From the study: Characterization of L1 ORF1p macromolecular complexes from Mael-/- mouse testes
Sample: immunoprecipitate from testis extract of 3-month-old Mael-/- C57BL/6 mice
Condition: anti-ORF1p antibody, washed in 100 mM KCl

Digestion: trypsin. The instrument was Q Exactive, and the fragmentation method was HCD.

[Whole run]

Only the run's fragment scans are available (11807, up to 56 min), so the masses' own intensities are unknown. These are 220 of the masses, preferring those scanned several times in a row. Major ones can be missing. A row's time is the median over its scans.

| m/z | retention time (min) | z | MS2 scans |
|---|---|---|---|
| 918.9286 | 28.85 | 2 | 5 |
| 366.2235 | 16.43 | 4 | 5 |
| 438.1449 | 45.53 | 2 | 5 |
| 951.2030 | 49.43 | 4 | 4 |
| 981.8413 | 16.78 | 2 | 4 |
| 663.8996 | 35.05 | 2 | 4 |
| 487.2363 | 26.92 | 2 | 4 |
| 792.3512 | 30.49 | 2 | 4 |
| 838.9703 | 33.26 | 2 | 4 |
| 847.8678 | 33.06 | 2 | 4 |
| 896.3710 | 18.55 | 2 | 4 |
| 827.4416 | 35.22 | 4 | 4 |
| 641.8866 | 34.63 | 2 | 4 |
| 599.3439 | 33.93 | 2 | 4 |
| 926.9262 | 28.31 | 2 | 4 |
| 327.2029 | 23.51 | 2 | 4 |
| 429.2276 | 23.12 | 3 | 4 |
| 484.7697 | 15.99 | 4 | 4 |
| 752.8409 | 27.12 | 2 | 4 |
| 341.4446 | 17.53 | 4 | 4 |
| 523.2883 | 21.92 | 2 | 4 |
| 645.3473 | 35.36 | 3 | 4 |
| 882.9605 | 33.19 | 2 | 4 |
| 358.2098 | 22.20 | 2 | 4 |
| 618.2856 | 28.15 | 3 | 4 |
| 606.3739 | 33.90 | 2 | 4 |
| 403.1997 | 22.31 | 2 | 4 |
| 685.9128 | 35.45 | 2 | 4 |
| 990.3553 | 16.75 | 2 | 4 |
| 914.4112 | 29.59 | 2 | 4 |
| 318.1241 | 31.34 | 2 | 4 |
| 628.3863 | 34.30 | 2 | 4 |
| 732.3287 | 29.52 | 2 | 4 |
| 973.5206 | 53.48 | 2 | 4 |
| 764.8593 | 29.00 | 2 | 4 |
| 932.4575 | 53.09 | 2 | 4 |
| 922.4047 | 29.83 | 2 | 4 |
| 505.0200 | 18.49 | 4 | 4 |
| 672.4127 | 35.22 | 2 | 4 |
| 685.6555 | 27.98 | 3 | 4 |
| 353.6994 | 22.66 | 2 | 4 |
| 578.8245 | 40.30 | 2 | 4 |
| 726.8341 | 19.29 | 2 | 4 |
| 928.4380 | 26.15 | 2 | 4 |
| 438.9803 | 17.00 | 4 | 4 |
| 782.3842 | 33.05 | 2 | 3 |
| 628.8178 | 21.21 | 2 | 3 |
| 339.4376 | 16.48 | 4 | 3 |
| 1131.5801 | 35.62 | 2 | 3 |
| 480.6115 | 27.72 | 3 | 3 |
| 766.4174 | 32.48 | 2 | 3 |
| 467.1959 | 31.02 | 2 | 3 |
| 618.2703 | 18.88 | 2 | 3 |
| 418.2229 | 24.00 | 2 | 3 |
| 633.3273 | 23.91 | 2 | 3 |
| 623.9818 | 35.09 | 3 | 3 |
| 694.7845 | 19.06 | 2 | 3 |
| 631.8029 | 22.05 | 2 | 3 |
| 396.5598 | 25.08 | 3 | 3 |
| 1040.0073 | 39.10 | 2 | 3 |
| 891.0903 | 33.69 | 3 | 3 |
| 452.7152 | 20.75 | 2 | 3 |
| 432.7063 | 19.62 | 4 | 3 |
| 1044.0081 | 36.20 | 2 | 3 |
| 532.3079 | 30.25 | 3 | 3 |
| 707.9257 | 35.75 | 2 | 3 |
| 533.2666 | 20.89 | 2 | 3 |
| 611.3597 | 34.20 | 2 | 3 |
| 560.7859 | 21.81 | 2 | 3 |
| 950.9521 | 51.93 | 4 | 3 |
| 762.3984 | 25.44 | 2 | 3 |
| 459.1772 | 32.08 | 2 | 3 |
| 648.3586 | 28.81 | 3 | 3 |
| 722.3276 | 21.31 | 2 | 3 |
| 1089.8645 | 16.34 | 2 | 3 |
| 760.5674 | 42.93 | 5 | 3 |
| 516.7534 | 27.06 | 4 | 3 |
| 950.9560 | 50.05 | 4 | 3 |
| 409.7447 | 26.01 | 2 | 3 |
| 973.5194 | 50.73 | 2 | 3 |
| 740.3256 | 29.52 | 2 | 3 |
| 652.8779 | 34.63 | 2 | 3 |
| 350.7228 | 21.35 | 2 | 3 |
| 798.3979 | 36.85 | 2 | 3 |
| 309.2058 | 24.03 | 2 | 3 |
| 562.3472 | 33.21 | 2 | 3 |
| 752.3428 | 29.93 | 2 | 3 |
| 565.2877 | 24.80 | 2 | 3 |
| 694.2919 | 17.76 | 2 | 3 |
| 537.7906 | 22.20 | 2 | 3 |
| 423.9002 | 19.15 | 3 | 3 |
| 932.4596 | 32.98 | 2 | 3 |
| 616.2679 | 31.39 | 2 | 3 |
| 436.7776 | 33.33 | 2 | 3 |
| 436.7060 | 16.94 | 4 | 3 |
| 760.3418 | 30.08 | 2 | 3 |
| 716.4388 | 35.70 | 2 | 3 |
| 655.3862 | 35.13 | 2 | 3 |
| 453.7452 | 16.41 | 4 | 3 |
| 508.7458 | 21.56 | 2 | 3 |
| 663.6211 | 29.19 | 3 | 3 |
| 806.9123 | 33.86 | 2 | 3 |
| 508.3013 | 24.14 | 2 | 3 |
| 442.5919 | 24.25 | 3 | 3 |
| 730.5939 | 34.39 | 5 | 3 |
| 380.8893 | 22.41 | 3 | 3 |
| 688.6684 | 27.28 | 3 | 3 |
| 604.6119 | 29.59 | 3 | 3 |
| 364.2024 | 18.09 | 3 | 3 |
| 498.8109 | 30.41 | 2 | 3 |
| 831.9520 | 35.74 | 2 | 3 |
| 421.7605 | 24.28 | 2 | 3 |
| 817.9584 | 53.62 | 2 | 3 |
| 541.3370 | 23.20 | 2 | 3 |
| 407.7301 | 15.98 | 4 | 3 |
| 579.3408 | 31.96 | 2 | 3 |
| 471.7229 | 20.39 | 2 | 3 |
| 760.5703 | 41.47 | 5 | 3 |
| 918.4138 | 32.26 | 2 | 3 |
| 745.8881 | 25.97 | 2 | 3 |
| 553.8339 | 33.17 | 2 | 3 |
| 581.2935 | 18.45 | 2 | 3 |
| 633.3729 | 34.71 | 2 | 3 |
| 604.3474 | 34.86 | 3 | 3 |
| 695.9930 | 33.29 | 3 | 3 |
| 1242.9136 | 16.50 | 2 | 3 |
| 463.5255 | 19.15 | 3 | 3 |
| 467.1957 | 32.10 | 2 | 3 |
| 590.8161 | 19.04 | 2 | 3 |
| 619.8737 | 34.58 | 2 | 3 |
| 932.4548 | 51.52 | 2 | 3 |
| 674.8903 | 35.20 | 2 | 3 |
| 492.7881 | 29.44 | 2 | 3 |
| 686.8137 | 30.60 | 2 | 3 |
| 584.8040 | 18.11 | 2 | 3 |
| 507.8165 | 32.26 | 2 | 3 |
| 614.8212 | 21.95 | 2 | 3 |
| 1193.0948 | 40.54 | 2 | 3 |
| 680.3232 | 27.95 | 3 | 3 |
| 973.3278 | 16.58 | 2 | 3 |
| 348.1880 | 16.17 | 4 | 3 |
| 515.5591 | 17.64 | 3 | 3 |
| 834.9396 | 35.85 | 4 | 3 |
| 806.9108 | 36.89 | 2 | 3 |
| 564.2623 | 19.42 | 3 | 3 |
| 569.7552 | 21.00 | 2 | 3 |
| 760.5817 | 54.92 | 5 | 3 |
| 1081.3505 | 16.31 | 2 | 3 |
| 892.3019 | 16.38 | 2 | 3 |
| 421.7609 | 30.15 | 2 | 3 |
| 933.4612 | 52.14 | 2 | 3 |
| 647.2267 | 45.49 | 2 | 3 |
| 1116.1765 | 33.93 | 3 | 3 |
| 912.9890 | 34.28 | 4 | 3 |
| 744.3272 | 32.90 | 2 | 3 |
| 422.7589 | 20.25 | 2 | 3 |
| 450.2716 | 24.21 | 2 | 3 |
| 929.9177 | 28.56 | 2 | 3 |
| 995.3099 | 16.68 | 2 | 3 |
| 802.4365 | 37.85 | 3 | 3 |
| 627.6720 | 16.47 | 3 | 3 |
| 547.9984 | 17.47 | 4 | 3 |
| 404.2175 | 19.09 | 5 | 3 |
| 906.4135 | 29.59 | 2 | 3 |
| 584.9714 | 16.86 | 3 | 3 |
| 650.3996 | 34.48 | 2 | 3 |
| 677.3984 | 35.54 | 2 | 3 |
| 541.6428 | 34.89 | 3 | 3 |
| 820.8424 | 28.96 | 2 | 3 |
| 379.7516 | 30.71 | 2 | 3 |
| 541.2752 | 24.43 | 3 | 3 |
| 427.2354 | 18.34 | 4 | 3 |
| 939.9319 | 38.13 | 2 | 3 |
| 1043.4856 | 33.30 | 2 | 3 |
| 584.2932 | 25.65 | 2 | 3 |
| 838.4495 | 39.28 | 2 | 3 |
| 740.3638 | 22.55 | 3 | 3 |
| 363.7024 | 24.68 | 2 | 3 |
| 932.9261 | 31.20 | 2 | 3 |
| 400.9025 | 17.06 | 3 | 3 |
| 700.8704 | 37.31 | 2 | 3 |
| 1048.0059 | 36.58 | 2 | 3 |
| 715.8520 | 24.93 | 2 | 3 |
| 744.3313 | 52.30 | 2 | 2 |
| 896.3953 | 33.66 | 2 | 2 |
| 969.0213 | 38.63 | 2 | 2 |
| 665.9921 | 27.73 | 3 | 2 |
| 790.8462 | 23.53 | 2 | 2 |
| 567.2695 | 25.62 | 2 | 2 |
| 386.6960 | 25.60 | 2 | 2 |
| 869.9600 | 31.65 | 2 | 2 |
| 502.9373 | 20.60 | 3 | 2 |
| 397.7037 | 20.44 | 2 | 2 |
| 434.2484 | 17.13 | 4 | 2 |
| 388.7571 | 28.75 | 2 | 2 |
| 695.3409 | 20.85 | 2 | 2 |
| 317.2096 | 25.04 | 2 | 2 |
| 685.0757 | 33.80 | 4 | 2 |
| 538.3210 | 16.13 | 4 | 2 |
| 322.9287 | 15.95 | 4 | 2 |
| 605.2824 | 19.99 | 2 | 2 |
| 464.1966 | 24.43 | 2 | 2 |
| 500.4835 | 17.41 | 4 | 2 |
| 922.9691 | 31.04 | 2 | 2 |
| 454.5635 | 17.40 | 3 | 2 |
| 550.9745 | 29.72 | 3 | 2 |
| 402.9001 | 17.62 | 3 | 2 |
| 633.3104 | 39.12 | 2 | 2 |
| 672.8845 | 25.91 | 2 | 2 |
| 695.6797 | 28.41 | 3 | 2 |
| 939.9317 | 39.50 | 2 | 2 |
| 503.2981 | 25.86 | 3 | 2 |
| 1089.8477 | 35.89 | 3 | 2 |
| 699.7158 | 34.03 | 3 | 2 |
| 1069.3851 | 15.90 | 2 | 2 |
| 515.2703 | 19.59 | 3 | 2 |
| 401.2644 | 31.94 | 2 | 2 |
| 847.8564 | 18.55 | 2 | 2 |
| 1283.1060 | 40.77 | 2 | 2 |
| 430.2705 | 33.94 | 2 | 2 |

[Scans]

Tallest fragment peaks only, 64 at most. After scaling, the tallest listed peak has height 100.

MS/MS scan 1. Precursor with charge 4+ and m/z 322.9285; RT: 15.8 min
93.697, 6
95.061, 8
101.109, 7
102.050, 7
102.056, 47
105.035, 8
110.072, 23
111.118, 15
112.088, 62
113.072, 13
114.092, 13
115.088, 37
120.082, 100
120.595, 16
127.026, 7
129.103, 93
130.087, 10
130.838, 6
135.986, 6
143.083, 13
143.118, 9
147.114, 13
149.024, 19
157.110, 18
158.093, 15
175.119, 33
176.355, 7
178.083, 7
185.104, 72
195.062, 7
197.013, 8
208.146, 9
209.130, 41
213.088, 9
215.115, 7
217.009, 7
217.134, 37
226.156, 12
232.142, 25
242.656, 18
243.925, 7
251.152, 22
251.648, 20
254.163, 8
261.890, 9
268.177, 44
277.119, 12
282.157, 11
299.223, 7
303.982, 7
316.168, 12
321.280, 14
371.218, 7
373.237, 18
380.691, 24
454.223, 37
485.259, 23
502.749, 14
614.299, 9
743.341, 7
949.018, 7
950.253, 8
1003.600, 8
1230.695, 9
Assigned peaks:
101.109	a1+
102.056	imm(E)
112.088	imm(R-NH3)
120.082	imm(F)
130.087	y3+++
157.110	y1-H2O+
158.093	y1-NH3+
175.119	y1+
215.115	y2-NH3+
232.142	y2+
251.648	y4++
268.177	b2-NH3+
316.168	y5++
371.218	y3-NH3+
380.691	y6++
454.223	y7++
485.259	y4-NH3+
502.749	y8++
614.299	y5-NH3+
743.341	y6-NH3+
Assignment: KRPFEENRGR (99%)

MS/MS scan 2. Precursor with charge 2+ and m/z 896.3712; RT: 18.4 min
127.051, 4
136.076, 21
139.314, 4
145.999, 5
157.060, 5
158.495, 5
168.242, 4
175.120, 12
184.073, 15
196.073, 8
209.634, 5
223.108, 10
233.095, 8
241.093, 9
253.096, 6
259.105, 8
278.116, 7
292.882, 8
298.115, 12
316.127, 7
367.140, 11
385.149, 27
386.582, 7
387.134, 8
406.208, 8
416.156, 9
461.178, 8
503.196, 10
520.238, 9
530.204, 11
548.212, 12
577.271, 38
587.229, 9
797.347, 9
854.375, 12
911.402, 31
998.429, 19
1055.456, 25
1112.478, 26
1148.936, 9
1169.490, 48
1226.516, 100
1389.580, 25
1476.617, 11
Assigned peaks:
136.076	imm(Y)
175.120	y1+
184.073	b3-H2O+
241.093	b4-H2O+
259.105	b4+
278.116	internal YGG
298.115	b5-H2O+
316.127	b5+
385.149	b6-H2O+
406.208	y4+
548.212	b7-H2O+
577.271	y7+
797.347	y9+
854.375	y10+
911.402	y11+
998.429	y12+
1055.456	y13+
1112.478	y14+
1169.490	y15+
1226.516	y16+
1389.580	y17+
1476.617	y18+
Assignment: GGSGGSYGGGGSGGGYGGGSGSR (99%)

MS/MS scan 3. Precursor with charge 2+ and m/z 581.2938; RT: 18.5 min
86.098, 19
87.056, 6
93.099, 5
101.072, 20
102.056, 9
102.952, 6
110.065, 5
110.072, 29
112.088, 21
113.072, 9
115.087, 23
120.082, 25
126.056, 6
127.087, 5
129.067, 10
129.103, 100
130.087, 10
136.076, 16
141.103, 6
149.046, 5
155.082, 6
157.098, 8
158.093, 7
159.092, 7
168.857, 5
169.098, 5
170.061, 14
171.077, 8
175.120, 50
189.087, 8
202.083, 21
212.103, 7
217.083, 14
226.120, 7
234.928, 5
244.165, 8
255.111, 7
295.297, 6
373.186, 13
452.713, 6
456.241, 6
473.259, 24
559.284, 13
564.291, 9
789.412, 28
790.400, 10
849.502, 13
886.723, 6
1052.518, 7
Assigned peaks:
87.056	imm(N)
101.072	imm(Q)
112.088	imm(R-NH3)
120.082	imm(F)
158.093	y1-NH3+
175.120	y1+
189.087	a2+
217.083	b2+
373.186	b3+
473.259	y7++
564.291	y4+
789.412	y6+
Assignment: TDRPQFQNR (95%)

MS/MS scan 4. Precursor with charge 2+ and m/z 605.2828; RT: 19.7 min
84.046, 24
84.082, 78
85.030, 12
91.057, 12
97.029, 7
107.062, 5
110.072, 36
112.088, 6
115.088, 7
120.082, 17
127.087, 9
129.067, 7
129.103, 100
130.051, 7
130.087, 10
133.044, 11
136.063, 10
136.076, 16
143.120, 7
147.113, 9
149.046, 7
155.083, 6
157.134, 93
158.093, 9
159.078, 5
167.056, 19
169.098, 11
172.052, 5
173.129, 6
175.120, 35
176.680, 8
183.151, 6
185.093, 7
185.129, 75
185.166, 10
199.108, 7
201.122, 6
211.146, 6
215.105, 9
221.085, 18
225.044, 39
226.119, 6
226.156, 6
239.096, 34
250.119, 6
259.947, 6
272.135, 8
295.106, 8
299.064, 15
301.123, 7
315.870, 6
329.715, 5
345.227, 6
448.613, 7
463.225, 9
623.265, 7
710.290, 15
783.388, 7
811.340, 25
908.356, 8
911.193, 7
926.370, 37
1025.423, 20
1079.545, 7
Assigned peaks:
112.088	imm(R-NH3)
133.044	imm(C(cam))
157.134	a2+
158.093	y1-NH3+
175.120	y1+
185.129	b2+
272.135	y2-NH3+
463.225	y4+
623.265	y5+
710.290	y6+
811.340	y7+
908.356	y8-H2O+
926.370	y8+
1025.423	y9+
Assignment: ALVDTSC(cam)SSNR (99%)

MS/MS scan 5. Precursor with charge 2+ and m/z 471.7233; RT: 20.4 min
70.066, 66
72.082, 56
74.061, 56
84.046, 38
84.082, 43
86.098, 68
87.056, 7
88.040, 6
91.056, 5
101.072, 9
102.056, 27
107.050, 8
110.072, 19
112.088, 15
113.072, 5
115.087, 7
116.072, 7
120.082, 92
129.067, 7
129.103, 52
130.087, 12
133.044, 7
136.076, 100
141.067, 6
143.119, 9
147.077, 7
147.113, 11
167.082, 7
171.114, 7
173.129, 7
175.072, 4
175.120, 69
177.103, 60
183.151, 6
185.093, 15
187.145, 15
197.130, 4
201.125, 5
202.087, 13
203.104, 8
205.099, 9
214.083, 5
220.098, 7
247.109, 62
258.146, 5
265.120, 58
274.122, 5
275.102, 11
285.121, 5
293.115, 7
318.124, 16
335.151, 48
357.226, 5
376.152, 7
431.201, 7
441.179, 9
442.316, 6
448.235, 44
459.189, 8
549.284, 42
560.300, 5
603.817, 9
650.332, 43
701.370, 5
Assigned peaks:
74.061	imm(T)
84.046	imm(E-H2O)
86.098	imm(L/I)
102.056	a1+
112.088	imm(R-NH3)
133.044	imm(C(cam))
136.076	imm(Y)
175.120	y1+
265.120	a2+
275.102	b2-H2O+
293.115	b2+
318.124	y2-NH3+
335.151	y2+
376.152	b3-H2O+
448.235	y3+
549.284	y4+
650.332	y5+
Assignment: EYTTIC(cam)R (98%)

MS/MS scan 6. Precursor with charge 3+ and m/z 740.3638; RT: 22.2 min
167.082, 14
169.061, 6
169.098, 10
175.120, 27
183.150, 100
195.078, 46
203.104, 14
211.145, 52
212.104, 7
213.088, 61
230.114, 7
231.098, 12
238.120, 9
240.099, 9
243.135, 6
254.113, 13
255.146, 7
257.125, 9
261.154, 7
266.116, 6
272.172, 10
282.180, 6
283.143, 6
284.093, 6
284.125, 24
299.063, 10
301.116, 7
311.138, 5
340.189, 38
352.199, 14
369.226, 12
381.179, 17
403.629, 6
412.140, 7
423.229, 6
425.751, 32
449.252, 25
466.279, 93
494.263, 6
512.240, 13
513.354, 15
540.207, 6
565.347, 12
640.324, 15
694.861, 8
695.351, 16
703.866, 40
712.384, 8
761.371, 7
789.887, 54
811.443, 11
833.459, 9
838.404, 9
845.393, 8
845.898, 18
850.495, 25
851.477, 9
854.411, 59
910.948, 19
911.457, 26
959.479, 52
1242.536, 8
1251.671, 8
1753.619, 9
Assigned peaks:
169.098	internal AP
175.120	y1+
183.150	internal PL-CO
203.104	a2+
211.145	internal PL
213.088	b2-H2O+
231.098	b2+
243.135	internal LE
255.146	y2-NH3+
257.125	internal QQ
272.172	y2+
282.180	internal APL
284.125	b3-H2O+
301.116	internal GDQ
340.189	internal PLE
352.199	y3-NH3+
369.226	y3+
381.179	b4-H2O+
425.751	y7++
449.252	y4-NH3+
466.279	y4+
494.263	b5-H2O+
512.240	internal PLEGD
565.347	y5+
694.861	y12-H2O++
695.351	y12-NH3++
703.866	y12++
761.371	y13++
789.887	y14++
833.459	y7-NH3+
845.393	y15-H2O++
845.898	y15-NH3++
850.495	y7+
854.411	y15++
910.948	y16++
911.457	y16++ isotope
959.479	y17++
Assignment: ETAPLEGDQQQGDERVPPPR (99%)

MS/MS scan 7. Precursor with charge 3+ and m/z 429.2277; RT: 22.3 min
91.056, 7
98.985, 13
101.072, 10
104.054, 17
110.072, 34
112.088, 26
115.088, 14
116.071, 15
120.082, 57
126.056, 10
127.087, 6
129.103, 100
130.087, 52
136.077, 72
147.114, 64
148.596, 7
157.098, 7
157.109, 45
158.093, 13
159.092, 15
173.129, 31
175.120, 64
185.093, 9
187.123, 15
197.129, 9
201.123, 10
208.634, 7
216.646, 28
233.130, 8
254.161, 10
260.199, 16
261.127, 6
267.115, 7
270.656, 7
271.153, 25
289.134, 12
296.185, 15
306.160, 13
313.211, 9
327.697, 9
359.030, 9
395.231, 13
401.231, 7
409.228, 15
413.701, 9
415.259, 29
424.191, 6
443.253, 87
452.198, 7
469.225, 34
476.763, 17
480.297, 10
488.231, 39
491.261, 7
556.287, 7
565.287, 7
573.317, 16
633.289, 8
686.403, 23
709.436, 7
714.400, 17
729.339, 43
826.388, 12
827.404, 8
Assigned peaks:
104.054	imm(M)
112.088	imm(R-NH3)
120.082	imm(F)
136.077	imm(Y)
148.596	b2-NH3++
157.109	b2++
158.093	y1-NH3+
175.120	y1+
233.130	internal PY-CO
261.127	internal PY
270.656	b4-NH3++
289.134	y2-NH3+
296.185	b2-NH3+
306.160	y2+
313.211	b2+
327.697	b5++
401.231	internal RFP
409.228	b6++
413.701	y6++
424.191	internal PYY
443.253	b3-NH3+
452.198	y3-NH3+
469.225	y3+
556.287	b8++
565.287	y8++
729.339	y5+
826.388	y6+
Assignment: RRFPPYYMR (99%)

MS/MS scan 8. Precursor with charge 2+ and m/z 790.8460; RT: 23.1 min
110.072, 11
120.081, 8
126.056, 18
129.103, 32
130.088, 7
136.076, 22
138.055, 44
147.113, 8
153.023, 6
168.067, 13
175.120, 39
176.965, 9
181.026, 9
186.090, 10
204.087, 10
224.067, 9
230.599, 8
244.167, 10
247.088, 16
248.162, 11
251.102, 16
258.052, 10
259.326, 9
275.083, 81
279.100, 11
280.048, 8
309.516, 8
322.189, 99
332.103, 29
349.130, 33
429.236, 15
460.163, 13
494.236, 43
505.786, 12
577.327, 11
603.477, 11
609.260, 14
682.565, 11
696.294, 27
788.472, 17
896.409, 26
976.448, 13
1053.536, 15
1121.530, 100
Assigned peaks:
120.081	imm(F)
175.120	y1+
186.090	internal GQ
247.088	a2+
258.052	b2-NH3+
275.083	b2+
322.189	y2+
332.103	b3+
460.163	b4+
494.236	y4+
609.260	y5+
696.294	y6+
896.409	y8+
1121.530	y10+
Assignment: NC(cam)GQPQSLSN(deam)GDFR (99%)

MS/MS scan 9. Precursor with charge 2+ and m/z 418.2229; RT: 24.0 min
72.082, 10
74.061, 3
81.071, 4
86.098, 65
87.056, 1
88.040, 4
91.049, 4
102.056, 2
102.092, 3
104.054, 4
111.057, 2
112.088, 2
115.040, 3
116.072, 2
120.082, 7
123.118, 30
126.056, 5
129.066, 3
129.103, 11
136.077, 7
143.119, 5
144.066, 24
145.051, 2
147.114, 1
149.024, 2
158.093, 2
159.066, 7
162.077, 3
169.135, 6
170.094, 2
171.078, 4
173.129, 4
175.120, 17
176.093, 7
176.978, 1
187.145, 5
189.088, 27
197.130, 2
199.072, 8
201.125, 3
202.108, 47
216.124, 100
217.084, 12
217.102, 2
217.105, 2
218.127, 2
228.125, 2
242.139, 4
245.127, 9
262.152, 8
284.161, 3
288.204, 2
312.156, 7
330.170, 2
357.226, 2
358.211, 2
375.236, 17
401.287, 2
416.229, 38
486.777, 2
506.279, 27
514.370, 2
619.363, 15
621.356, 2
Assigned peaks:
74.061	imm(T)
86.098	imm(L/I)
88.040	a1+
104.054	imm(M)
112.088	imm(R-NH3)
158.093	y1-NH3+
175.120	y1+
189.088	a2+
199.072	b2-H2O+
217.084	b2+
245.127	y2-NH3+
262.152	y2+
312.156	b3-H2O+
330.170	b3+
357.226	y3-H2O+
358.211	y3-NH3+
375.236	y3+
506.279	y4+
619.363	y5+
Assignment: DTLMISR (99%)

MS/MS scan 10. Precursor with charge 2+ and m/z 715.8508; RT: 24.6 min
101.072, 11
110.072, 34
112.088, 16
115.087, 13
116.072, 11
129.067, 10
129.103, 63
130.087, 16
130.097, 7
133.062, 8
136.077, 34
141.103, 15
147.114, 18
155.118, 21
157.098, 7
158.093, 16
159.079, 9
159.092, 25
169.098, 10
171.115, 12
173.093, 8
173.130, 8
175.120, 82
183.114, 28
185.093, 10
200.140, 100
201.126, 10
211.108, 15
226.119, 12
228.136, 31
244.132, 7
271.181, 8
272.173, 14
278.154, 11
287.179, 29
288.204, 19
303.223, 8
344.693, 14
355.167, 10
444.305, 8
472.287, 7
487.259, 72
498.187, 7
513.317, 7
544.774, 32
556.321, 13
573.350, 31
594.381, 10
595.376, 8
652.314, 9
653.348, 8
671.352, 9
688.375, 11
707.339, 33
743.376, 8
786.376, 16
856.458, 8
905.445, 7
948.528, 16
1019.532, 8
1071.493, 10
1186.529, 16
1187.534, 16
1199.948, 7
Assigned peaks:
112.088	imm(R-NH3)
158.093	y1-NH3+
171.115	internal GI
175.120	y1+
200.140	a2+
211.108	b2-NH3+
228.136	b2+
271.181	y2-NH3+
288.204	y2+
444.305	y3+
487.259	y8++
498.187	b5-NH3+
544.774	y9++
556.321	y4-NH3+
573.350	y4+
671.352	y5-NH3+
688.375	y5+
707.339	precursor-NH3++
786.376	y6-NH3+
1186.529	y10-NH3+
1187.534	y10-NH3+ isotope
Assignment: NLDDGIDDERLR (99%)

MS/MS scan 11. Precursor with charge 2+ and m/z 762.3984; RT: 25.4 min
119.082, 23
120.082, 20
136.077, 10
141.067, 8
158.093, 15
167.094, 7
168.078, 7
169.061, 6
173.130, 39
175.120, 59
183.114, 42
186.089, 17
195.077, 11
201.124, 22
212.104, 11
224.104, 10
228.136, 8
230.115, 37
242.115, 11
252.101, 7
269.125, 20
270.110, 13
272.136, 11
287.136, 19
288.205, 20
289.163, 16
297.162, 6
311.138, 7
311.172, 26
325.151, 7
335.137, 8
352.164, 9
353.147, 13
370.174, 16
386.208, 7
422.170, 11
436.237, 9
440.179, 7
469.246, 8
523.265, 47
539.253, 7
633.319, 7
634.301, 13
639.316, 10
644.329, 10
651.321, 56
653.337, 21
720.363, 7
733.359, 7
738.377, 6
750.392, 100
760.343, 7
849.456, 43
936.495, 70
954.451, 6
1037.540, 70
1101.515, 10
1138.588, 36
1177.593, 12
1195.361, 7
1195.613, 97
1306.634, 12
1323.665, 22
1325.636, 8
Assigned peaks:
120.082	imm(F)
158.093	y1-NH3+
173.130	a2+
175.120	y1+
183.114	b2-H2O+
186.089	internal QG
201.124	b2+
212.104	internal TQ-H2O
228.136	internal VQ
230.115	internal TQ
269.125	internal TQG-H2O
272.136	y2-NH3+
287.136	internal TQG
289.163	y2+
311.172	b3-H2O+
386.208	b4+
436.237	y3+
469.246	b5-H2O+
523.265	y4+
633.319	y5-H2O+
634.301	y5-NH3+
651.321	y5+
653.337	y12-H2O++
733.359	y6-NH3+
750.392	y6+
849.456	y7+
936.495	y8+
1037.540	y9+
1138.588	y10+
1177.593	y11-H2O+
1195.613	y11+
1306.634	y12-NH3+
1323.665	y12+
Assignment: VTQGTTSVVQSFNR (99%)

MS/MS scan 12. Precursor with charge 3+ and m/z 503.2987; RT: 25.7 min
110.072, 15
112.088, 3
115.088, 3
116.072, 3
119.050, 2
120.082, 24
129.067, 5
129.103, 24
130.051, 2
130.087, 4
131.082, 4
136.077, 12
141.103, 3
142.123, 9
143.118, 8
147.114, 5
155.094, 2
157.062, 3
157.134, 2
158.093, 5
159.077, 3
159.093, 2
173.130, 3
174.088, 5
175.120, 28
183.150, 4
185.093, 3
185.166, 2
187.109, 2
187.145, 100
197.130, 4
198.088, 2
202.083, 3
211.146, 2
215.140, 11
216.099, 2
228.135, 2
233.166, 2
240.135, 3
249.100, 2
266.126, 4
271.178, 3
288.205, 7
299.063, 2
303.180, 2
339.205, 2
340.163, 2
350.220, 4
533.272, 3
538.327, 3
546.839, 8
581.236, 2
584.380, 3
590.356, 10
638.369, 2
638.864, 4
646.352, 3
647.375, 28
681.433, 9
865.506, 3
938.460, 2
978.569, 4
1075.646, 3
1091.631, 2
Assigned peaks:
112.088	imm(R-NH3)
158.093	y1-NH3+
174.088	internal NS-CO
175.120	y1+
183.150	internal PL-CO
185.093	internal SP
187.145	a2+
197.130	b2-H2O+
202.083	internal NS
211.146	internal PL
215.140	b2+
228.135	internal IN
271.178	y2-NH3+
288.205	y2+
340.163	internal PNQ
538.327	y9-NH3++
546.839	y9++
590.356	y10++
638.369	y11-H2O++
638.864	y11-NH3++
647.375	y11++
865.506	y7-NH3+
1075.646	y9-NH3+
Assignment: TINSPLRPNQVIR (90%)
Looks chimeric with: HQEGEIFDTEKEKYEITEQR (5+, m/z 502.65): b2+ 266.126, y2+ 303.180, y4+ 533.272, b5+ 581.236, y5+ 646.352, y7+ 938.460

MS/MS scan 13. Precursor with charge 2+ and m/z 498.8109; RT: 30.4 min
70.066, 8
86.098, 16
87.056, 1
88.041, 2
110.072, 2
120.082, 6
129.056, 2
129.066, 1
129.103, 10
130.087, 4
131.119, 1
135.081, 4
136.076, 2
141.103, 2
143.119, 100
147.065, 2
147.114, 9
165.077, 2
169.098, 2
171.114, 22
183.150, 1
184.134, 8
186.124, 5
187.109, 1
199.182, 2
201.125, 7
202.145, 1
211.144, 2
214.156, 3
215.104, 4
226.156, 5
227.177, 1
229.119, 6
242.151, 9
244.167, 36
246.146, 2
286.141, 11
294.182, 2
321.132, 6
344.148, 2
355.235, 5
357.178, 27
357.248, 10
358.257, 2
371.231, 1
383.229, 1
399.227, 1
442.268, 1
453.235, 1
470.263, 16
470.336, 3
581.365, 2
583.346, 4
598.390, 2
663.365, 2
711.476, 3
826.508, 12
Assigned peaks:
70.066	imm(P)
86.098	imm(L/I)
88.041	imm(D)
129.103	y1-H2O+
130.087	y1-NH3+
143.119	a2+
147.114	y1+
171.114	b2+
183.150	internal LP-CO
187.109	internal VD-CO
199.182	internal IL-CO
201.125	internal DL-CO
211.144	internal LP
214.156	internal LQ-CO
215.104	internal VD
226.156	y2-H2O+
227.177	internal IL
229.119	internal DL
242.151	internal LQ
244.167	y2+
286.141	b3+
355.235	internal LQI
357.178	internal DLQ
357.248	y3+
371.231	a4+
399.227	b4+
470.263	internal DLQI
470.336	y4+
581.365	y5-NH3+
598.390	y5+
711.476	y6+
826.508	y7+
Assignment: AVDLQILPK (99%)

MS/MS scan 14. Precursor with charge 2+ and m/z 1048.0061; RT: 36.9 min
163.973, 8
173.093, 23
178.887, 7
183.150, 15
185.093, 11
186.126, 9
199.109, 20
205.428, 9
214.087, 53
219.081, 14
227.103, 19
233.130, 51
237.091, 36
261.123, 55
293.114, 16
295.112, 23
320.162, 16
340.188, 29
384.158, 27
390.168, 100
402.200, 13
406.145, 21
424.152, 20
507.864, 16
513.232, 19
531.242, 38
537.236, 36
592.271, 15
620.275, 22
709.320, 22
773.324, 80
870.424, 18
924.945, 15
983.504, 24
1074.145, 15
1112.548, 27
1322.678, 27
Assigned peaks:
173.093	y2-CH4SO+
219.081	y2-H2O+
237.091	y2+
320.162	y3-CH4SO+
340.188	internal PEL
384.158	y3+
390.168	internal PYE
402.200	b4+
406.145	internal EFM(ox)-H2O
424.152	internal EFM(ox)
513.232	b5-H2O+
531.242	b5+
537.236	internal PYEF
709.320	y6-CH4SO+
773.324	y6+
870.424	b8+
983.504	b9+
1112.548	b10+
1322.678	b12+
Assignment: TN(deam)GKEPELLEPIPYEFM(ox)A (85%)

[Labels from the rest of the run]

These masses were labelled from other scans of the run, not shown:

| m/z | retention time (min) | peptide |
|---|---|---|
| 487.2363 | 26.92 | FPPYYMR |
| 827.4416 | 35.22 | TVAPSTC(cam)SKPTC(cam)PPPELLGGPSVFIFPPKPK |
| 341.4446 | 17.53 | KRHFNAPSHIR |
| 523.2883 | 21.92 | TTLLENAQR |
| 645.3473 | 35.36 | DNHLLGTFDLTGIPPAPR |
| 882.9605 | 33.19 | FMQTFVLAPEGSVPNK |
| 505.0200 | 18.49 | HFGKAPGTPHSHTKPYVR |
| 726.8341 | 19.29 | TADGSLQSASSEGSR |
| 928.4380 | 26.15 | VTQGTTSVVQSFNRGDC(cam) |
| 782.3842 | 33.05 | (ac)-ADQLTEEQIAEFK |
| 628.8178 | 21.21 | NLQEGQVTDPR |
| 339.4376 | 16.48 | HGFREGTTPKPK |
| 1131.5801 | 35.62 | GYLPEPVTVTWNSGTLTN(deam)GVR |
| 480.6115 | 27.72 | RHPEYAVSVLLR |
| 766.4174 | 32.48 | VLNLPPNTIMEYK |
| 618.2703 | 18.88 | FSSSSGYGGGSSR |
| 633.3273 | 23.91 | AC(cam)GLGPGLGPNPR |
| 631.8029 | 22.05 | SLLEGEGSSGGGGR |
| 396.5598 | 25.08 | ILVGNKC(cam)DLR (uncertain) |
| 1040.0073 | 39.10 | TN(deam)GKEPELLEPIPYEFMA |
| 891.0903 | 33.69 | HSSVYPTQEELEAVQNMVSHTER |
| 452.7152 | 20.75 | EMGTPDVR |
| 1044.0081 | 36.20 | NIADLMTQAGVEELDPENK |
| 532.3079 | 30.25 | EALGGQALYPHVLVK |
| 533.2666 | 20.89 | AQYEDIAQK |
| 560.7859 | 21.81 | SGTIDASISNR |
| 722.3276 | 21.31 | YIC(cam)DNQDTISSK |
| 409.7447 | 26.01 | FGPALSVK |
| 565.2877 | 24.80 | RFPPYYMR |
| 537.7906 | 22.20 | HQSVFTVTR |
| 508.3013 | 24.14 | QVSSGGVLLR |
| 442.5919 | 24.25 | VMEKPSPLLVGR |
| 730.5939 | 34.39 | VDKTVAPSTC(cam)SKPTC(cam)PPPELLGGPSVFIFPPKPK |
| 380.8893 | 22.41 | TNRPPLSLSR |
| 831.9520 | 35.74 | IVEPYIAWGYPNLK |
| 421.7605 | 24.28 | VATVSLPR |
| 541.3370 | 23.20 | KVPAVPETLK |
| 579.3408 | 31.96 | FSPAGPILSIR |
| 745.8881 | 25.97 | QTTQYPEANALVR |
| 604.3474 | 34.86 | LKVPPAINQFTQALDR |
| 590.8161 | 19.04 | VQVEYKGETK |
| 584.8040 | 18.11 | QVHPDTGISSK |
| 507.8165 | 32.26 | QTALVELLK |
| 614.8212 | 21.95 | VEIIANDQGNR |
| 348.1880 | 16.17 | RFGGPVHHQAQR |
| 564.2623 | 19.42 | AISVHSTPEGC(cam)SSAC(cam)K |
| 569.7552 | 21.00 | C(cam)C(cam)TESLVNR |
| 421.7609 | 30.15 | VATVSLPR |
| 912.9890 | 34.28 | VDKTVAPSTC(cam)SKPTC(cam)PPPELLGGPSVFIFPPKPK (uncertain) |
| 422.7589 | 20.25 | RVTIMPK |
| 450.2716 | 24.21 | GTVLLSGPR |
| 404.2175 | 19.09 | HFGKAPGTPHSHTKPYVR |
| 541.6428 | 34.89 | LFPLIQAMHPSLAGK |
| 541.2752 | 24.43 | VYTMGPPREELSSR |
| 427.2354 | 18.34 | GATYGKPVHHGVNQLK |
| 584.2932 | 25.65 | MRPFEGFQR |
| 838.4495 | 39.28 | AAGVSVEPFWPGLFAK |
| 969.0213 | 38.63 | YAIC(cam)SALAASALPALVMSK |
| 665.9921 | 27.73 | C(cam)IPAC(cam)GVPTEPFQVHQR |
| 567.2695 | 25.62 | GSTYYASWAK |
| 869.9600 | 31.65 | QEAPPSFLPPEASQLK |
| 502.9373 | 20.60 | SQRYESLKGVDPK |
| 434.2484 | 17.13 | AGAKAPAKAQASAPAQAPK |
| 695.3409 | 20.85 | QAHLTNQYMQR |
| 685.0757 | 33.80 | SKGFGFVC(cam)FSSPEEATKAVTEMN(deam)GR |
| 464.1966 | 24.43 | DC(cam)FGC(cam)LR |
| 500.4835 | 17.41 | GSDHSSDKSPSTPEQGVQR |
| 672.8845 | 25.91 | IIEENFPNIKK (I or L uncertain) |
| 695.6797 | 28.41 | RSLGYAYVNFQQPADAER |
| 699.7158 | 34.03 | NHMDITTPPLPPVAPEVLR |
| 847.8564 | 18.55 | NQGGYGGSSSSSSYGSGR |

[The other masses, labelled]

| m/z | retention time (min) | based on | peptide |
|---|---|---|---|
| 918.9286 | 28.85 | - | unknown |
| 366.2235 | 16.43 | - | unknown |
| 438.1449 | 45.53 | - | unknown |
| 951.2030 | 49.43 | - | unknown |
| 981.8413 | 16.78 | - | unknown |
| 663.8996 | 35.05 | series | likely an ethoxylated polymer, one of a series 44.026 Da apart in neutral mass |
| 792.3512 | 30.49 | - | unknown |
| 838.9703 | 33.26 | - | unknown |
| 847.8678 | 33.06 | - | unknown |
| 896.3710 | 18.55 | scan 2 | GGSGGSYGGGGSGGGYGGGSGSR |
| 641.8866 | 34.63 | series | likely an ethoxylated polymer, one of a series 44.026 Da apart in neutral mass |
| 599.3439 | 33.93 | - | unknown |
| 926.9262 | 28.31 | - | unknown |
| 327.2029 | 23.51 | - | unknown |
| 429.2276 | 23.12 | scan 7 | RRFPPYYMR |
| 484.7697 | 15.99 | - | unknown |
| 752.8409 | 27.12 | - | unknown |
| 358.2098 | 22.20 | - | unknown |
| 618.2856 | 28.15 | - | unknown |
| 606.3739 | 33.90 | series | likely an ethoxylated polymer, one of a series 44.026 Da apart in neutral mass |
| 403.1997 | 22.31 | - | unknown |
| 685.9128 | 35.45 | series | likely an ethoxylated polymer, one of a series 44.026 Da apart in neutral mass |
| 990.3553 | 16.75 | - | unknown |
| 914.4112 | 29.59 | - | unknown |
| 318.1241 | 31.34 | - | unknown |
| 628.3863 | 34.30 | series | likely an ethoxylated polymer, one of a series 44.026 Da apart in neutral mass |
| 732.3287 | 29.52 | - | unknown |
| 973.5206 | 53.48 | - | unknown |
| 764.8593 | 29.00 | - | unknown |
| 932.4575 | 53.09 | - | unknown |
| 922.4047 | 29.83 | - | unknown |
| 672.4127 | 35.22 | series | likely an ethoxylated polymer, one of a series 44.026 Da apart in neutral mass |
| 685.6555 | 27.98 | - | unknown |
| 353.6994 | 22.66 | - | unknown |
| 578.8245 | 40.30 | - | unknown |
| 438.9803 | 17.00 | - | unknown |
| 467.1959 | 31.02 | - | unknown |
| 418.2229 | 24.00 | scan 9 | DTLMISR |
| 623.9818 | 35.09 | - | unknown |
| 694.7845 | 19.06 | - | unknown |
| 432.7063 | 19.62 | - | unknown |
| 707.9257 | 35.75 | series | likely an ethoxylated polymer, one of a series 44.026 Da apart in neutral mass |
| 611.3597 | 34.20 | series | likely an ethoxylated polymer, one of a series 44.026 Da apart in neutral mass |
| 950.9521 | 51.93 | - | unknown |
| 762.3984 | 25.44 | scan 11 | VTQGTTSVVQSFNR |
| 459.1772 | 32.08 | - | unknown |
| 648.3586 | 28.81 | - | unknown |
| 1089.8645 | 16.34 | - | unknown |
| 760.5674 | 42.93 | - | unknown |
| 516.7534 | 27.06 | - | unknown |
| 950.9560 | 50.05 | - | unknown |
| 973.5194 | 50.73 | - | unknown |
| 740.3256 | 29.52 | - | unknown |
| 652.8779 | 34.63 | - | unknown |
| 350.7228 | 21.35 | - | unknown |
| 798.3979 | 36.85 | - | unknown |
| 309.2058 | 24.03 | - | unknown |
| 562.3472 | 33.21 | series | likely an ethoxylated polymer, one of a series 44.026 Da apart in neutral mass |
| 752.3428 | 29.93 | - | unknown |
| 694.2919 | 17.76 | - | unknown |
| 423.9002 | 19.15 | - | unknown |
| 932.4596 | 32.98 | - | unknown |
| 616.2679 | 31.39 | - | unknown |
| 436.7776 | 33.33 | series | likely an ethoxylated polymer, one of a series 44.026 Da apart in neutral mass |
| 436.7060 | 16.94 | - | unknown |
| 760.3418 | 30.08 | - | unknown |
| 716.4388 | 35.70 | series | likely an ethoxylated polymer, one of a series 44.026 Da apart in neutral mass |
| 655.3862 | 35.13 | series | likely an ethoxylated polymer, one of a series 44.026 Da apart in neutral mass |
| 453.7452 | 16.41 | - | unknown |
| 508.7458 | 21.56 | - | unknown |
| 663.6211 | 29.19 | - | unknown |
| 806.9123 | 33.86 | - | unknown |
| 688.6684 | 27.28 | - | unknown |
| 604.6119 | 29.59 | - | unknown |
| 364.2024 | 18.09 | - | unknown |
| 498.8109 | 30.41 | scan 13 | AVDLQILPK |
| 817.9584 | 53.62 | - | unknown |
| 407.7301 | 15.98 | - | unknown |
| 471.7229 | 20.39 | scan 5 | EYTTIC(cam)R |
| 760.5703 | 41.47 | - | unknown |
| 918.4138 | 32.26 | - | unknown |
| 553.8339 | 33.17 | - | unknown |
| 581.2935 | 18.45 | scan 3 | TDRPQFQNR |
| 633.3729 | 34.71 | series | likely an ethoxylated polymer, one of a series 44.026 Da apart in neutral mass |
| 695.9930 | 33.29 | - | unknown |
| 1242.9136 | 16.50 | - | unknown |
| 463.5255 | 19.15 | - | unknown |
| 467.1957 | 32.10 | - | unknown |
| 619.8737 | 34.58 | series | likely an ethoxylated polymer, one of a series 44.026 Da apart in neutral mass |
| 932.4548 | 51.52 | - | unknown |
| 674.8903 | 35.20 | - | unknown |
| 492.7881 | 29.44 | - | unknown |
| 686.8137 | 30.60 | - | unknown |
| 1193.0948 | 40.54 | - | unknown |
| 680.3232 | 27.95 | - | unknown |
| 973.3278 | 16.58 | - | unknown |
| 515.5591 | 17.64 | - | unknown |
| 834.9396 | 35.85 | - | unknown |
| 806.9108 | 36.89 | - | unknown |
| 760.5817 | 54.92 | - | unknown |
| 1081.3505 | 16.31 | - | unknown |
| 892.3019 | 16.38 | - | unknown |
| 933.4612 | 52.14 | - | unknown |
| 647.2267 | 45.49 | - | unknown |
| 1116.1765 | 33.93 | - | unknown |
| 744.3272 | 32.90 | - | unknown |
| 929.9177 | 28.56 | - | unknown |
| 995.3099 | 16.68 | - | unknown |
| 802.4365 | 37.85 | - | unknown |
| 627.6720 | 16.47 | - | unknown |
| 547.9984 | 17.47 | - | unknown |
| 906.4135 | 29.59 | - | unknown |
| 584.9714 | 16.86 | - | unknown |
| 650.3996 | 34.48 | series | likely an ethoxylated polymer, one of a series 44.026 Da apart in neutral mass |
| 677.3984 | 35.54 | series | likely an ethoxylated polymer, one of a series 44.026 Da apart in neutral mass |
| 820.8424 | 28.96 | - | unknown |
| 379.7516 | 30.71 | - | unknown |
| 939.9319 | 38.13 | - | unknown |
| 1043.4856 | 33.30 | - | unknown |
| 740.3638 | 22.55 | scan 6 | ETAPLEGDQQQGDERVPPPR |
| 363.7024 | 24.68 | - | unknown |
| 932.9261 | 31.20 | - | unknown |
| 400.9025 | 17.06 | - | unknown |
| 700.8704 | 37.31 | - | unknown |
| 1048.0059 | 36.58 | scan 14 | TN(deam)GKEPELLEPIPYEFM(ox)A |
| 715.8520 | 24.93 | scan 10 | NLDDGIDDERLR |
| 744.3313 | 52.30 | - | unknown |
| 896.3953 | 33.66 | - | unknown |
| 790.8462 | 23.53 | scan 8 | NC(cam)GQPQSLSN(deam)GDFR |
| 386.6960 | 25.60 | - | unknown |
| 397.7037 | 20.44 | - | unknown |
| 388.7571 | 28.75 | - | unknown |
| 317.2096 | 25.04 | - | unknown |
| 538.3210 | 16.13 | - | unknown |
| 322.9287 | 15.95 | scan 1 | KRPFEENRGR |
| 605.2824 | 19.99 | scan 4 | ALVDTSC(cam)SSNR |
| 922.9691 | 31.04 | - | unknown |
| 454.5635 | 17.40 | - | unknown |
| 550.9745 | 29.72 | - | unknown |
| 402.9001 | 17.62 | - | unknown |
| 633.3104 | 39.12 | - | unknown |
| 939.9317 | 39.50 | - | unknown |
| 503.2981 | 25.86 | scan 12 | TINSPLRPNQVIR |
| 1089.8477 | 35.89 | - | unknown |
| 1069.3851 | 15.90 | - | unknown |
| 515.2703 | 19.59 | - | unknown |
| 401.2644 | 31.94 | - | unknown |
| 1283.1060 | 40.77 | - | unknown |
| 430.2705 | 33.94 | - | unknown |